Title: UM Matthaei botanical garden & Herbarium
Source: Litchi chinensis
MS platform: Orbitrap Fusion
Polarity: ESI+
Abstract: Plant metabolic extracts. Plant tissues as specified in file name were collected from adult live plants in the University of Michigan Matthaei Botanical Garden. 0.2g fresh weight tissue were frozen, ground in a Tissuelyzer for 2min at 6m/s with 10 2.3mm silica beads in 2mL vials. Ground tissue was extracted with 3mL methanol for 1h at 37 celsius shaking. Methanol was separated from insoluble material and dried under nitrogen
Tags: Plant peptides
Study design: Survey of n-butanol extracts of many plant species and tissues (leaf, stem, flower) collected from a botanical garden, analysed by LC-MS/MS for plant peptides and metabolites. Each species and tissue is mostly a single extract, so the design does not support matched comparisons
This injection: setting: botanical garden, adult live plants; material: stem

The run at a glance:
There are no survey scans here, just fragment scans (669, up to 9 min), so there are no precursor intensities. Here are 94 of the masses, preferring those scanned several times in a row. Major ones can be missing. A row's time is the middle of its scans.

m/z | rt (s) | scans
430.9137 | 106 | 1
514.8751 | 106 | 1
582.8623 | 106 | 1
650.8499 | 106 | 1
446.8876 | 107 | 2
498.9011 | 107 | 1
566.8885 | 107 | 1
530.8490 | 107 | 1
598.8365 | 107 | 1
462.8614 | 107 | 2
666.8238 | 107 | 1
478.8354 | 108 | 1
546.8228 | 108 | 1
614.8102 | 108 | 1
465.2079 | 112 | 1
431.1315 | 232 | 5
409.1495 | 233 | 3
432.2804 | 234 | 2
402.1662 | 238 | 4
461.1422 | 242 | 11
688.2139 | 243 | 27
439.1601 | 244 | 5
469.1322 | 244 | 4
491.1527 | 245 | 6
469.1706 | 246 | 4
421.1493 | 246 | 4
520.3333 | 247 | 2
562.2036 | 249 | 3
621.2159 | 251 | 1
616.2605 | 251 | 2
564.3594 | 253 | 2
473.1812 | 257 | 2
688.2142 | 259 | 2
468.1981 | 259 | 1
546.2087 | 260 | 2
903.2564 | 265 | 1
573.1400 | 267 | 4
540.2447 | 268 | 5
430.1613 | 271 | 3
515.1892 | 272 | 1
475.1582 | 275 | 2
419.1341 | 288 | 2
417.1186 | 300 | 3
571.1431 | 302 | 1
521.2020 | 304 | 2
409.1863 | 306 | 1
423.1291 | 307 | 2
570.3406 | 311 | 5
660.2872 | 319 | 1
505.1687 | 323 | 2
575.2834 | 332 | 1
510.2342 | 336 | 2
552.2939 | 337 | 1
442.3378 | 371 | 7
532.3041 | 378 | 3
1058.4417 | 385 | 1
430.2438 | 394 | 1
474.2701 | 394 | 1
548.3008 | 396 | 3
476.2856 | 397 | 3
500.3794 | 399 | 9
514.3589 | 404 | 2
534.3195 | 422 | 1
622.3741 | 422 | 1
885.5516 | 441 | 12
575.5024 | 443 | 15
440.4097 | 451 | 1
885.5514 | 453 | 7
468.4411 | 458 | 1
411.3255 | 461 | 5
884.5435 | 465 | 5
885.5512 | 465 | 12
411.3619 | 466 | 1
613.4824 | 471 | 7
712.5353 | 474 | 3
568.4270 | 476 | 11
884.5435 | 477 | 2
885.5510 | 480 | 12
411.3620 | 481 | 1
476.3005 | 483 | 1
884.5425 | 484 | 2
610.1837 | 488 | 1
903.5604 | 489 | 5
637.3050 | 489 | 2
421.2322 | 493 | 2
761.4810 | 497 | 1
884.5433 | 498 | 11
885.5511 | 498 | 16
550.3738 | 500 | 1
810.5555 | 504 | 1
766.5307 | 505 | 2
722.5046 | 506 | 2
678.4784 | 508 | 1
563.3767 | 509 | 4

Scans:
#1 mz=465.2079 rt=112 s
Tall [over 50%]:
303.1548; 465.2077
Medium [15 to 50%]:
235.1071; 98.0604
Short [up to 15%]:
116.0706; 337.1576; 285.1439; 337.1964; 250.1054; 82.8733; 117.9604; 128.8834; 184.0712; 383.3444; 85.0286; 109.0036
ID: [M+H]+ of C19H32N2O11; a weak lead is COC1=C(NC(CCC(N)=O)COC2OC(CO)C(O)C(O)C2O)CC(O)(CO)CC1=O or something close to it.
Chance of each structure for C19H32N2O11 [M+H]+:
  COC1=C(NC(CCC(N)=O)COC2OC(CO)C(O)C(O)C2O)CC(O)(CO)CC1=O, p=0.38
  COC1=C(NC(CCC(N)=O)COC2C(CO)OC(O)C(O)C2O)CC(O)(CO)CC1=O, p=0.18
  COC1=C(NC(CO)CCC(N)=O)CC(CO)(OC2C(CO)OC(O)C(O)C2O)CC1=O, p=0.03
  something else, p=0.41
Annotated peaks:
  m/z 98.0604 C5H8NO+
  m/z 116.0706 C5H10NO2+
  m/z 235.1071 C12H15N2O3+
  m/z 285.1439 C13H21N2O5+
  m/z 303.1548 C13H23N2O6+
  m/z 337.1964 C14H29N2O7+
  m/z 465.2077 C19H33N2O11+ precursor

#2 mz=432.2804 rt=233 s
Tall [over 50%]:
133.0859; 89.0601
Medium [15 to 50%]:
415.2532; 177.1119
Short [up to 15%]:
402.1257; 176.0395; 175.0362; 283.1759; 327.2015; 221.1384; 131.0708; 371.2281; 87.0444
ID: Likely Nonaethylene glycol, OCCOCCOCCOCCOCCOCCOCCOCCOCCO (C18H38O10, [M+NH4]+). Likely class: Organooxygen compounds.
Chance of each structure for C18H38O10 [M+NH4]+:
  Nonaethylene glycol, OCCOCCOCCOCCOCCOCCOCCOCCOCCO, p=0.88
  something else, p=0.12
Annotated peaks:
  m/z 89.0601 C4H9O2+
  m/z 133.0859 C6H13O3+
  m/z 177.1119 C8H17O4+
  m/z 221.1384 C10H21O5+
  m/z 283.1759 C12H27O7+
  m/z 327.2015 C14H31O8+
  m/z 415.2532 C18H39O10+

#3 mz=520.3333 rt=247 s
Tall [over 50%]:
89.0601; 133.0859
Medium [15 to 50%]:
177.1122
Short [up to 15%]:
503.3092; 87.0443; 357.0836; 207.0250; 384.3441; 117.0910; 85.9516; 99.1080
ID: Neutral formula C22H46O12 ([M+NH4]+); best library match undecaethylene glycol, SMILES OCCOCCOCCOCCOCCOCCOCCOCCOCCOCCOCCO. (Organic oxygen compounds > Organooxygen compounds).
Annotated peaks:
  m/z 87.0443 C4H7O2+
  m/z 89.0601 C4H9O2+
  m/z 133.0859 C6H13O3+
  m/z 177.1122 C8H17O4+
  m/z 503.3092 C22H47O12+

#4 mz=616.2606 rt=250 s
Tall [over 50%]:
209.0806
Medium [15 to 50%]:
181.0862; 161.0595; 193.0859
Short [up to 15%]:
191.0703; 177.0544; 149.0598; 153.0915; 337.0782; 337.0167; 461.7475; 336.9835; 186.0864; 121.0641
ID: [M+NH4]+ of C28H38O14; a weak lead is COc1cc(C=CCO)cc(OC)c1OC(CO)C(O)c1cc(OC)c(OC2OC(CO)C(O)C(O)C2O)c(OC)c1 or something close to it. Likely class: Lignan glycosides.
Chance of each structure for C28H38O14 [M+NH4]+:
  COc1cc(C=CCO)cc(OC)c1OC(CO)C(O)c1cc(OC)c(OC2OC(CO)C(O)C(O)C2O)c(OC)c1, p=0.11
  COc1cc(C(O)C(COC2OC(CO)C(O)C(O)C2O)Oc2c(OC)cc(C=CCO)cc2OC)cc(OC)c1O, p=0.09
  COc1cc(C(O)C(CO)Oc2c(OC)cc(C=CCOC3OC(CO)C(O)C(O)C3O)cc2OC)cc(OC)c1O, p=0.04
  COc1cc(C(O)C(COC2C(O)OC(CO)C(O)C2O)Oc2c(OC)cc(C=CCO)cc2OC)cc(OC)c1O, p=0.03
  something else, p=0.73
Annotated peaks:
  m/z 149.0598 C9H9O2+
  m/z 153.0915 C9H13O2+
  m/z 161.0595 C10H9O2+
  m/z 177.0544 C10H9O3+
  m/z 181.0862 C10H13O3+
  m/z 191.0703 C11H11O3+
  m/z 193.0859 C11H13O3+
  m/z 209.0806 C11H13O4+
  m/z 337.0782 C12H17O11+

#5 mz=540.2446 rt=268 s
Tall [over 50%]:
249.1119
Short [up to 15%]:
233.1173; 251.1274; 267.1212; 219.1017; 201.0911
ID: [M+NH4]+ of C26H34O11; a weak lead is COc1cc(C2c3c(cc(OC)c(O)c3OC)CC(CO)C2COC2OCC(O)C(O)C2O)ccc1O or something close to it. Likely class: Lignan glycosides.
Chance of each structure for C26H34O11 [M+NH4]+:
  COc1cc(C2c3c(cc(OC)c(O)c3OC)CC(CO)C2COC2OCC(O)C(O)C2O)ccc1O, p=0.14
  something else, p=0.86
Annotated peaks:
  m/z 233.1173 C14H17O3+
  m/z 249.1119 C14H17O4+
  m/z 251.1274 C14H19O4+

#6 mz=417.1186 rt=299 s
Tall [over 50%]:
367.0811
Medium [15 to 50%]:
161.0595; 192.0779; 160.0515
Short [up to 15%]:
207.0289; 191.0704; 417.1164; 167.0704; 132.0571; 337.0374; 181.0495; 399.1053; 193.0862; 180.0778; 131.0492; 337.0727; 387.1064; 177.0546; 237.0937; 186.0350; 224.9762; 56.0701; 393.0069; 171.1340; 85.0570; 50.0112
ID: [M+H]+ of C21H20O9; a weak lead is Cleomiscosin C, COc1cc(C2Oc3c(OC)cc4ccc(=O)oc4c3OC2CO)cc(OC)c1O or something close to it. Likely class: Coumarinolignans.
Chance of each structure for C21H20O9 [M+H]+:
  Cleomiscosin C, COc1cc(C2Oc3c(OC)cc4ccc(=O)oc4c3OC2CO)cc(OC)c1O, p=0.23
  Clemiscosin D, COc1cc(C2Oc3c(c(OC)cc4ccc(=O)oc34)OC2CO)cc(OC)c1O, p=0.10
  Aleuritin, COc1cc(C2Oc3c(OC)cc4oc(=O)ccc4c3OC2CO)cc(OC)c1O, p=0.04
  something else, p=0.63
Annotated peaks:
  m/z 131.0492 C9H7O+
  m/z 160.0515 C10H8O2+•
  m/z 161.0595 C10H9O2+
  m/z 167.0704 C9H11O3+
  m/z 181.0495 C9H9O4+
  m/z 191.0704 C11H11O3+
  m/z 192.0779 C11H12O3+•
  m/z 193.0862 C11H13O3+
  m/z 207.0289 C10H7O5+
  m/z 367.0811 C20H15O7+
  m/z 417.1164 C21H21O9+ precursor

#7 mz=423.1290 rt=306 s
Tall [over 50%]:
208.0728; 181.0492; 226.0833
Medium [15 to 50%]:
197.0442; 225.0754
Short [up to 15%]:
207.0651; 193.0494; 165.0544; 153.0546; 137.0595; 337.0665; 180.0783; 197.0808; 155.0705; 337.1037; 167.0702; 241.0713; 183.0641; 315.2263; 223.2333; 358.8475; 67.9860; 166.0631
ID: [M+H]+ of C20H22O10; a weak lead is COc1cc(C(=O)C(CO)Oc2c(OC)cc(C(=O)O)cc2OC)cc(OC)c1O or something close to it.
Chance of each structure for C20H22O10 [M+H]+:
  COc1cc(C(=O)C(CO)Oc2c(OC)cc(C(=O)O)cc2OC)cc(OC)c1O, p=0.46
  something else, p=0.54
Annotated peaks:
  m/z 137.0595 C8H9O2+
  m/z 153.0546 C8H9O3+
  m/z 155.0705 C8H11O3+
  m/z 165.0544 C9H9O3+
  m/z 167.0702 C9H11O3+
  m/z 181.0492 C9H9O4+
  m/z 193.0494 C10H9O4+
  m/z 197.0442 C9H9O5+
  m/z 197.0808 C10H13O4+
  m/z 207.0651 C11H11O4+
  m/z 208.0728 C11H12O4+•
  m/z 225.0754 C11H13O5+
  m/z 226.0833 C11H14O5+•
  m/z 241.0713 C11H13O6+

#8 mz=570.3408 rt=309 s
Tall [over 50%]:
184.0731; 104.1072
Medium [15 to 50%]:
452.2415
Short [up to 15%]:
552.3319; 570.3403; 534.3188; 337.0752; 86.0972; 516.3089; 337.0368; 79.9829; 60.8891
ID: Tentatively the lipid LPC 18:1;O3 (C26H52NO10P, [M+H]+).
Annotated peaks:
  m/z 86.0972 C5H12N+
  m/z 104.1072 C5H14NO+
  m/z 184.0731 C5H15NO4P+
  m/z 452.2415 C20H39NO8P+
  m/z 516.3089 C26H47NO7P+
  m/z 534.3188 C26H49NO8P+
  m/z 552.3319 C26H51NO9P+
  m/z 570.3403 C26H53NO10P+ precursor

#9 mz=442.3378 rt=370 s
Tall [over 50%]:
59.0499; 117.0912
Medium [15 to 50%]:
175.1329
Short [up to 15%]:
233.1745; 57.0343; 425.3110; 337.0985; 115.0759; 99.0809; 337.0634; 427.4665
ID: Likely PPG (7), CC(O)COC(C)COC(C)COC(C)COC(C)COC(C)COC(C)CO (C21H44O8, [M+NH4]+). Likely class: Organooxygen compounds.
Chance of each structure for C21H44O8 [M+NH4]+:
  PPG (7), CC(O)COC(C)COC(C)COC(C)COC(C)COC(C)COC(C)CO, p=0.86
  CC(O)COCC(C)OCC(C)OCC(C)OCC(C)OCC(C)OCC(C)O, p=0.03
  something else, p=0.11
Annotated peaks:
  m/z 57.0343 C3H5O+
  m/z 59.0499 C3H7O+
  m/z 115.0759 C6H11O2+
  m/z 117.0912 C6H13O2+
  m/z 175.1329 C9H19O3+
  m/z 233.1745 C12H25O4+
  m/z 425.3110 C21H45O8+

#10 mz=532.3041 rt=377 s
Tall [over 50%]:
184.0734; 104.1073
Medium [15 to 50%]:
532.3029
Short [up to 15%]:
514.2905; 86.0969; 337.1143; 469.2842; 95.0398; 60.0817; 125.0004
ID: Likely the lipid PC 18:3 (C26H46NO8P, [M+H]+).
Annotated peaks:
  m/z 86.0969 C5H12N+
  m/z 104.1073 C5H14NO+
  m/z 184.0734 C5H15NO4P+
  m/z 532.3029 C26H47NO8P+ precursor

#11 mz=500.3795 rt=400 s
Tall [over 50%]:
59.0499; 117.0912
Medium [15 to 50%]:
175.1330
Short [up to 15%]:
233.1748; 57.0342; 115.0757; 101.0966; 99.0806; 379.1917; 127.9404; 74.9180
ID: Likely PPG (8), CC(O)COC(C)COC(C)COC(C)COC(C)COC(C)COC(C)COC(C)CO (C24H50O9, [M+NH4]+). Likely class: Organooxygen compounds.
Chance of each structure for C24H50O9 [M+NH4]+:
  PPG (8), CC(O)COC(C)COC(C)COC(C)COC(C)COC(C)COC(C)COC(C)CO, p=0.72
  CC(O)COC(C)COC(C)COC(C)COCC(C)OCC(C)OCC(C)OCC(C)O, p=0.06
  something else, p=0.22
Annotated peaks:
  m/z 57.0342 C3H5O+
  m/z 59.0499 C3H7O+
  m/z 101.0966 C6H13O+
  m/z 115.0757 C6H11O2+
  m/z 117.0912 C6H13O2+
  m/z 175.1330 C9H19O3+
  m/z 233.1748 C12H25O4+

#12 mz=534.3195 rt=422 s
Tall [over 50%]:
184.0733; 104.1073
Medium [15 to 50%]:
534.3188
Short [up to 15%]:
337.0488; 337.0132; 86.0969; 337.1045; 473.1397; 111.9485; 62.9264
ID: Likely the lipid PC 18:2 (C26H48NO8P, [M+H]+).
Annotated peaks:
  m/z 86.0969 C5H12N+
  m/z 104.1073 C5H14NO+
  m/z 184.0733 C5H15NO4P+
  m/z 337.1045 C13H22O8P+
  m/z 534.3188 C26H49NO8P+ precursor

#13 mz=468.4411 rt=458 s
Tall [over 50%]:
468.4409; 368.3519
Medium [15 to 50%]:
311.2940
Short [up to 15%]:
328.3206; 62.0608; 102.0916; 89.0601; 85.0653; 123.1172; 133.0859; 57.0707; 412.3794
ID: [M+H]+ of C29H57NO3; probably CCCCCCCCCCCCCCCCCC(=O)OCCN1C(C)(C)CC(O)CC1(C)C or a near isomer.
Annotated peaks:
  m/z 62.0608 C2H8NO+
  m/z 85.0653 C5H9O+
  m/z 102.0916 C5H12NO+
  m/z 123.1172 C9H15+
  m/z 311.2940 C20H39O2+
  m/z 328.3206 C20H42NO2+
  m/z 368.3519 C23H46NO2+
  m/z 468.4409 C29H58NO3+ precursor

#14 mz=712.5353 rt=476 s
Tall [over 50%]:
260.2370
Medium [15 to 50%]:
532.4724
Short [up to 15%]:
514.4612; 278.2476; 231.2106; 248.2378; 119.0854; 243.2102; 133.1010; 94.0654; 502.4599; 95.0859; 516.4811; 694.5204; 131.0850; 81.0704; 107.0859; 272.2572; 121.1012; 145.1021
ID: Tentatively the lipid HexCer 34:3;O3 (C40H73NO9, [M+H]+).
Annotated peaks:
  m/z 119.0854 C9H11+
  m/z 231.2106 C17H27+
  m/z 243.2102 C18H27+
  m/z 248.2378 C17H30N+
  m/z 260.2370 C18H30N+
  m/z 278.2476 C18H32NO+
  m/z 514.4612 C34H60NO2+
  m/z 532.4724 C34H62NO3+

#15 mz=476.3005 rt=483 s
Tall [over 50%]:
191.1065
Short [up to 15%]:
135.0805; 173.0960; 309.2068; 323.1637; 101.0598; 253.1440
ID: Likely CCCCOCCOCC(O)COc1ccc(C(C)(C)c2ccc(OCC3CO3)cc2)cc1 (C27H38O6, [M+NH4]+). Likely class: Benzene and substituted derivatives.
Chance of each structure for C27H38O6 [M+NH4]+:
  CCCCOCCOCC(O)COc1ccc(C(C)(C)c2ccc(OCC3CO3)cc2)cc1, p=0.77
  something else, p=0.23
Annotated peaks:
  m/z 135.0805 C9H11O+
  m/z 173.0960 C12H13O+
  m/z 191.1065 C12H15O2+
  m/z 309.2068 C18H29O4+

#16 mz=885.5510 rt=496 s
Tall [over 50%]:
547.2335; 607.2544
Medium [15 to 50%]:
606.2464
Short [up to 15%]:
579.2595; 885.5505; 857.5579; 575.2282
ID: [M+H]+ of C55H72N4O6; a weak lead is Pheophytin-b, C=Cc1c(C)c2cc3nc(c4c5[nH]c(cc6nc(cc1[nH]2)C(C=O)=C6CC)c(C)c5C(=O)C4C(=O)OC)C(CCC(=O)OCC=C(C)CCCC(C)CCCC(C)CCCC(C)C)C3C or something close to it. Likely class: Tetrapyrroles and derivatives.
Annotated peaks:
  m/z 547.2335 C33H31N4O4+
  m/z 579.2595 C34H35N4O5+
  m/z 606.2464 C35H34N4O6+•
  m/z 607.2544 C35H35N4O6+
  m/z 857.5579 C54H73N4O5+
  m/z 885.5505 C55H73N4O6+ precursor

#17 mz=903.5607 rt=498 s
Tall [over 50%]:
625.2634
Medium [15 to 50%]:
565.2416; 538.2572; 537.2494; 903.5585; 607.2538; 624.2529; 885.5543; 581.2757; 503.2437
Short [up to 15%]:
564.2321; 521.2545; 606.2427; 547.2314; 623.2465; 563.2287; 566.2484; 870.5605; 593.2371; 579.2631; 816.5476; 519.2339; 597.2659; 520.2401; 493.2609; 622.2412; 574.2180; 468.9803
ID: [M+H]+ of C55H74N4O7; a weak lead is C=Cc1c(C)c2cc3nc(c4c5nc(cc6[nH]c(cc1[nH]2)c(C)c6CC)C(C)=C5C(=O)OC4(O)C(=O)OC)C(CCC(=O)OCC=C(C)CCCC(C)CCCC(C)CCCC(C)C)C3C or something close to it. Likely class: Tetrapyrroles and derivatives.
Annotated peaks:
  m/z 537.2494 C32H33N4O4+
  m/z 563.2287 C33H31N4O5+
  m/z 581.2757 C34H37N4O5+
  m/z 593.2371 C34H33N4O6+
  m/z 607.2538 C35H35N4O6+
  m/z 625.2634 C35H37N4O7+
  m/z 885.5543 C55H73N4O6+
  m/z 903.5585 C55H75N4O7+ precursor

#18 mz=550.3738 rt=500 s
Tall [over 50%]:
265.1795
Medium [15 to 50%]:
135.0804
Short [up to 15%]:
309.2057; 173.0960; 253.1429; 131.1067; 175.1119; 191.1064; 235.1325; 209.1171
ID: Tentatively CCCCOCCOCC(O)COc1ccc(C(C)(C)c2ccc(OCC(O)COCCCC)cc2)cc1 (C31H48O7, [M+NH4]+). Likely class: Benzene and substituted derivatives.
Chance of each structure for C31H48O7 [M+NH4]+:
  CCCCOCCOCC(O)COc1ccc(C(C)(C)c2ccc(OCC(O)COCCCC)cc2)cc1, p=0.65
  CC(C)COCCOCC(O)COc1ccc(C(C)(C)c2ccc(OCC(O)COCC(C)C)cc2)cc1 (in silico), p=0.03
  something else, p=0.32
Annotated peaks:
  m/z 135.0804 C9H11O+
  m/z 173.0960 C12H13O+
  m/z 265.1795 C16H25O3+
  m/z 309.2057 C18H29O4+

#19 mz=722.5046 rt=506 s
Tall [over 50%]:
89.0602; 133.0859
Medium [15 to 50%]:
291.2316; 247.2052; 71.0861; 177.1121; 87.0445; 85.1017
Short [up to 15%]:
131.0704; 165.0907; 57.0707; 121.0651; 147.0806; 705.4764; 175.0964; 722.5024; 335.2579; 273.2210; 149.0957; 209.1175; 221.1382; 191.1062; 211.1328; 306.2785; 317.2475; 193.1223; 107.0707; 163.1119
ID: [M+NH4]+ of C37H68O12; a weak lead is CCCCCCCCCc1ccc(OCCOCCOCCOCCOCCOCCOCCOCCOCCOCCOCCO)cc1 or something close to it. Likely class: Phenol ethers.
Chance of each structure for C37H68O12 [M+NH4]+:
  CCCCCCCCCc1ccc(OCCOCCOCCOCCOCCOCCOCCOCCOCCOCCOCCO)cc1, p=0.37
  CCCCCCC(C)(C)c1ccc(OCCOCCOCCOCCOCCOCCOCCOCCOCCOCCOCCO)cc1, p=0.11
  CCC(C)CCC(CC)c1ccc(OCCOCCOCCOCCOCCOCCOCCOCCOCCOCCOCCO)cc1, p=0.06
  something else, p=0.46
Annotated peaks:
  m/z 57.0707 C4H9+
  m/z 71.0861 C5H11+
  m/z 85.1017 C6H13+
  m/z 87.0445 C4H7O2+
  m/z 89.0602 C4H9O2+
  m/z 121.0651 C8H9O+
  m/z 131.0704 C6H11O3+
  m/z 133.0859 C6H13O3+
  m/z 147.0806 C10H11O+
  m/z 149.0957 C10H13O+
  m/z 165.0907 C10H13O2+
  m/z 175.0964 C8H15O4+
  m/z 177.1121 C8H17O4+
  m/z 209.1175 C12H17O3+
  m/z 247.2052 C17H27O+
  m/z 273.2210 C19H29O+
  m/z 291.2316 C19H31O2+
  m/z 335.2579 C21H35O3+
  m/z 705.4764 C37H69O12+
  m/z 722.5024 C37H72NO12+ precursor

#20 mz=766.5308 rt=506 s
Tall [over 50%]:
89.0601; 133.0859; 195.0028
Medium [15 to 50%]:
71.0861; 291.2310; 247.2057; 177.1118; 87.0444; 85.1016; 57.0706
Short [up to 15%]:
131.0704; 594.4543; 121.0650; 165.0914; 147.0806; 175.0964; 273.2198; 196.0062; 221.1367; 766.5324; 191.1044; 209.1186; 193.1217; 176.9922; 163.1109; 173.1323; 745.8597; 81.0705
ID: [M+NH4]+ of C39H72O13; a weak lead is CCCCCCCCCc1ccc(OCCOCCOCCOCCOCCOCCOCCOCCOCCOCCOCCOCCO)cc1 or something close to it. Likely class: Phenol ethers.
Chance of each structure for C39H72O13 [M+NH4]+:
  CCCCCCCCCc1ccc(OCCOCCOCCOCCOCCOCCOCCOCCOCCOCCOCCOCCO)cc1, p=0.34
  CCCCCCC(C)(C)c1ccc(OCCOCCOCCOCCOCCOCCOCCOCCOCCOCCOCCOCCO)cc1, p=0.10
  CCC(C)CCC(CC)c1ccc(OCCOCCOCCOCCOCCOCCOCCOCCOCCOCCOCCOCCO)cc1, p=0.06
  CCCCC(CCCC)c1ccc(OCCOCCOCCOCCOCCOCCOCCOCCOCCOCCOCCOCCO)cc1, p=0.03
  something else, p=0.47
Annotated peaks:
  m/z 57.0706 C4H9+
  m/z 71.0861 C5H11+
  m/z 85.1016 C6H13+
  m/z 87.0444 C4H7O2+
  m/z 89.0601 C4H9O2+
  m/z 121.0650 C8H9O+
  m/z 131.0704 C6H11O3+
  m/z 133.0859 C6H13O3+
  m/z 147.0806 C10H11O+
  m/z 165.0914 C10H13O2+
  m/z 175.0964 C8H15O4+
  m/z 177.1118 C8H17O4+
  m/z 247.2057 C17H27O+
  m/z 291.2310 C19H31O2+
  m/z 766.5324 C39H76NO13+ precursor

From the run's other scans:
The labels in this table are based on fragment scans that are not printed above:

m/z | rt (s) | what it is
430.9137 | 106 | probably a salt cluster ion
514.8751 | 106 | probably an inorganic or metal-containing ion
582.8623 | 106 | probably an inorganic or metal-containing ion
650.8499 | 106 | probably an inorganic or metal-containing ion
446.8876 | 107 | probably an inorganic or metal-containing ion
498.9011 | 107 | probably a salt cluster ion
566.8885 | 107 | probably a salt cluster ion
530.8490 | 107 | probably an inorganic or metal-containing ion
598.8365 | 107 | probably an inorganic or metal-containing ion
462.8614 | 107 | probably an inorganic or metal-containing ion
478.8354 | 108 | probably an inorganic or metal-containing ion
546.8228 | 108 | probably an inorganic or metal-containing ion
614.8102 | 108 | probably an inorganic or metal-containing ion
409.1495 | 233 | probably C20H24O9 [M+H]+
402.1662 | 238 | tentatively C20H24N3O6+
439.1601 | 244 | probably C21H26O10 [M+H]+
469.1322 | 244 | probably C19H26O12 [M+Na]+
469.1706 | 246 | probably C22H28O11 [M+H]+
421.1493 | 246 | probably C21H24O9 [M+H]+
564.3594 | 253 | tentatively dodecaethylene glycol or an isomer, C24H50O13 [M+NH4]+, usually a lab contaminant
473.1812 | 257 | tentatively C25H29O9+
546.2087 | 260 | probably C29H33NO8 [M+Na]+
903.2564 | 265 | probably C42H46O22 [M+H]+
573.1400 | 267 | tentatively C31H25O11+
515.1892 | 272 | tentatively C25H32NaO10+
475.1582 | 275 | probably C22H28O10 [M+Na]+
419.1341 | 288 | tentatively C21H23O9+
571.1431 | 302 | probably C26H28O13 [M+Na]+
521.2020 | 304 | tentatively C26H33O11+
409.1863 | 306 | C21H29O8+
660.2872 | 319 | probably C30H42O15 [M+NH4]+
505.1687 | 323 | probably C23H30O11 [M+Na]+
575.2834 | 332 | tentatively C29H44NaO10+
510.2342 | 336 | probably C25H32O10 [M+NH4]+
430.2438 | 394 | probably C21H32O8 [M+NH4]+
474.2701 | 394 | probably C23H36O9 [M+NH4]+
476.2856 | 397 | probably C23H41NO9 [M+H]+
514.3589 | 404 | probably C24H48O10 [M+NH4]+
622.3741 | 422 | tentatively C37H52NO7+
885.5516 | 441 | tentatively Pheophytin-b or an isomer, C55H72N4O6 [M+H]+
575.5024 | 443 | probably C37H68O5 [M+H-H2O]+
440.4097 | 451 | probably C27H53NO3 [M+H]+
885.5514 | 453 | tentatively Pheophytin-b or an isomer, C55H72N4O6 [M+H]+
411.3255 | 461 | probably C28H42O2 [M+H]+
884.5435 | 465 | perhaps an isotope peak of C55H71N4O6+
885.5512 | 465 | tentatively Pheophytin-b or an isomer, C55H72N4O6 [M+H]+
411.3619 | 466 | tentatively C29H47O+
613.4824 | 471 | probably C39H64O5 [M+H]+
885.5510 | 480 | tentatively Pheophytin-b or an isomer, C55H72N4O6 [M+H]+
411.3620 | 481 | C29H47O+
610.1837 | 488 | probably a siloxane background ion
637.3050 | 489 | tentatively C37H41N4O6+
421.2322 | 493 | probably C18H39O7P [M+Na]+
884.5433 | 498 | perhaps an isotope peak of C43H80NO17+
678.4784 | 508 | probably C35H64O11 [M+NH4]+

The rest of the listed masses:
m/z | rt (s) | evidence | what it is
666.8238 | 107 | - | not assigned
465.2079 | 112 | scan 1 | tentatively COC1=C(NC(CCC(N)=O)COC2OC(CO)C(O)C(O)C2O)CC(O)(CO)CC1=O or an isomer, C19H32N2O11 [M+H]+
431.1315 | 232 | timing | probably [M+Na]+ of the molecule that gives 409.1495 (C20H24O9)
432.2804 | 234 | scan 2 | likely Nonaethylene glycol, C18H38O10 [M+NH4]+, usually a lab contaminant
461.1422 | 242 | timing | probably [M+Na]+ of the molecule that gives 439.1601 (C21H26O10)
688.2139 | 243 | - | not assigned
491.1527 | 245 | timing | probably [M+Na]+ of the molecule that gives 469.1706 (C22H28O11)
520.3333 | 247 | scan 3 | putatively undecaethylene glycol, C22H46O12 [M+NH4]+, usually a lab contaminant
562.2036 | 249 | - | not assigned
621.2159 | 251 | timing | probably [M+Na]+ of the molecule that gives 616.2605 (C28H38O14)
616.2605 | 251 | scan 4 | tentatively COc1cc(C=CCO)cc(OC)c1OC(CO)C(O)c1cc(OC)c(OC2OC(CO)C(O)C(O)C2O)c(OC)c1 or an isomer, C28H38O14 [M+NH4]+
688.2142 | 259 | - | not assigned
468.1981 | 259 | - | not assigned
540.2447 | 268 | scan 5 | tentatively COc1cc(C2c3c(cc(OC)c(O)c3OC)CC(CO)C2COC2OCC(O)C(O)C2O)ccc1O or an isomer, C26H34O11 [M+NH4]+
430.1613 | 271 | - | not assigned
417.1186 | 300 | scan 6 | tentatively Cleomiscosin C or an isomer, C21H20O9 [M+H]+
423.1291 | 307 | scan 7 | tentatively COc1cc(C(=O)C(CO)Oc2c(OC)cc(C(=O)O)cc2OC)cc(OC)c1O or an isomer, C20H22O10 [M+H]+
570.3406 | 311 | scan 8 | tentatively LPC 18:1;O3, C26H52NO10P [M+H]+
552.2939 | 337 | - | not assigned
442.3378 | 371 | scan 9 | likely PPG (7), C21H44O8 [M+NH4]+, usually a lab contaminant
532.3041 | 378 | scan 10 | likely PC 18:3, C26H46NO8P [M+H]+
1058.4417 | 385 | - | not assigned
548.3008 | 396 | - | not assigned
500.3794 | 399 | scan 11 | likely PPG (8), C24H50O9 [M+NH4]+, usually a lab contaminant
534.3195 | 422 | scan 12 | likely PC 18:2, C26H48NO8P [M+H]+
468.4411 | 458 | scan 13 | likely CCCCCCCCCCCCCCCCCC(=O)OCCN1C(C)(C)CC(O)CC1(C)C or an isomer, C29H57NO3 [M+H]+, usually a lab contaminant
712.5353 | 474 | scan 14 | tentatively HexCer 34:3;O3, C40H73NO9 [M+H]+
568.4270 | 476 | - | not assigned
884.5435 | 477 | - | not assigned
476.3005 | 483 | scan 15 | likely CCCCOCCOCC(O)COc1ccc(C(C)(C)c2ccc(OCC3CO3)cc2)cc1, C27H38O6 [M+NH4]+, usually a lab contaminant
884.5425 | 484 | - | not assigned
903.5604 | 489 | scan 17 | tentatively C=Cc1c(C)c2cc3nc(c4c5nc(cc6[nH]c(cc1[nH]2)c(C)c6CC)C(C)=C5C(=O)OC4(O)C(=O)OC)C(CCC(=O)OCC=C(C)CCCC(C)CCCC(C)CCCC(C)C)C3C or an isomer, C55H74N4O7 [M+H]+
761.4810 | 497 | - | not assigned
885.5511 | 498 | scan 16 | tentatively Pheophytin-b or an isomer, C55H72N4O6 [M+H]+
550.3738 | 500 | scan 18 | tentatively CCCCOCCOCC(O)COc1ccc(C(C)(C)c2ccc(OCC(O)COCCCC)cc2)cc1, C31H48O7 [M+NH4]+, usually a lab contaminant
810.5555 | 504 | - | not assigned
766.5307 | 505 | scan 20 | tentatively CCCCCCCCCc1ccc(OCCOCCOCCOCCOCCOCCOCCOCCOCCOCCOCCOCCO)cc1 or an isomer, C39H72O13 [M+NH4]+, usually a lab contaminant
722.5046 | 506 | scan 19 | tentatively CCCCCCCCCc1ccc(OCCOCCOCCOCCOCCOCCOCCOCCOCCOCCOCCO)cc1 or an isomer, C37H68O12 [M+NH4]+, usually a lab contaminant
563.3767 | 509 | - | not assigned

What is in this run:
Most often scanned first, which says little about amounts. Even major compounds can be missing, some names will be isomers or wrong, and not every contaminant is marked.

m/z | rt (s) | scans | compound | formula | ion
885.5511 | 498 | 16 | tentatively Pheophytin-b or an isomer | C55H72N4O6 | [M+H]+
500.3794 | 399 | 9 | likely PPG (8), usually a lab contaminant | C24H50O9 | [M+NH4]+
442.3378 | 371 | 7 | likely PPG (7), usually a lab contaminant | C21H44O8 | [M+NH4]+
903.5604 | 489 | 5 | tentatively C=Cc1c(C)c2cc3nc(c4c5nc(cc6[nH]c(cc1[nH]2)c(C)c6CC)C(C)=C5C(=O)OC4(O)C(=O)OC)C(CCC(=O)OCC=C(C)CCCC(C)CCCC(C)CCCC(C)C)C3C or an isomer | C55H74N4O7 | [M+H]+
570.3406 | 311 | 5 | tentatively LPC 18:1;O3 | C26H52NO10P | [M+H]+
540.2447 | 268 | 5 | tentatively COc1cc(C2c3c(cc(OC)c(O)c3OC)CC(CO)C2COC2OCC(O)C(O)C2O)ccc1O or an isomer | C26H34O11 | [M+NH4]+
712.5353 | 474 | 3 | tentatively HexCer 34:3;O3 | C40H73NO9 | [M+H]+
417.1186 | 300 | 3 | tentatively Cleomiscosin C or an isomer | C21H20O9 | [M+H]+
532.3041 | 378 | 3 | likely PC 18:3 | C26H46NO8P | [M+H]+
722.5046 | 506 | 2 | tentatively CCCCCCCCCc1ccc(OCCOCCOCCOCCOCCOCCOCCOCCOCCOCCOCCO)cc1 or an isomer, usually a lab contaminant | C37H68O12 | [M+NH4]+
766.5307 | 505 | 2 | tentatively CCCCCCCCCc1ccc(OCCOCCOCCOCCOCCOCCOCCOCCOCCOCCOCCOCCO)cc1 or an isomer, usually a lab contaminant | C39H72O13 | [M+NH4]+
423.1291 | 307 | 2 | tentatively COc1cc(C(=O)C(CO)Oc2c(OC)cc(C(=O)O)cc2OC)cc(OC)c1O or an isomer | C20H22O10 | [M+H]+
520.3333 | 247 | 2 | putatively undecaethylene glycol, usually a lab contaminant | C22H46O12 | [M+NH4]+
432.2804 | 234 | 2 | likely Nonaethylene glycol, usually a lab contaminant | C18H38O10 | [M+NH4]+
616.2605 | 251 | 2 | tentatively COc1cc(C=CCO)cc(OC)c1OC(CO)C(O)c1cc(OC)c(OC2OC(CO)C(O)C(O)C2O)c(OC)c1 or an isomer | C28H38O14 | [M+NH4]+
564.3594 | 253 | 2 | tentatively dodecaethylene glycol or an isomer, usually a lab contaminant | C24H50O13 | [M+NH4]+
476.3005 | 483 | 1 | likely CCCCOCCOCC(O)COc1ccc(C(C)(C)c2ccc(OCC3CO3)cc2)cc1, usually a lab contaminant | C27H38O6 | [M+NH4]+
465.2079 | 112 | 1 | tentatively COC1=C(NC(CCC(N)=O)COC2OC(CO)C(O)C(O)C2O)CC(O)(CO)CC1=O or an isomer | C19H32N2O11 | [M+H]+
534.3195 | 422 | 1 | likely PC 18:2 | C26H48NO8P | [M+H]+
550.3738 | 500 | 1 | tentatively CCCCOCCOCC(O)COc1ccc(C(C)(C)c2ccc(OCC(O)COCCCC)cc2)cc1, usually a lab contaminant | C31H48O7 | [M+NH4]+
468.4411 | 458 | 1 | likely CCCCCCCCCCCCCCCCCC(=O)OCCN1C(C)(C)CC(O)CC1(C)C or an isomer, usually a lab contaminant | C29H57NO3 | [M+H]+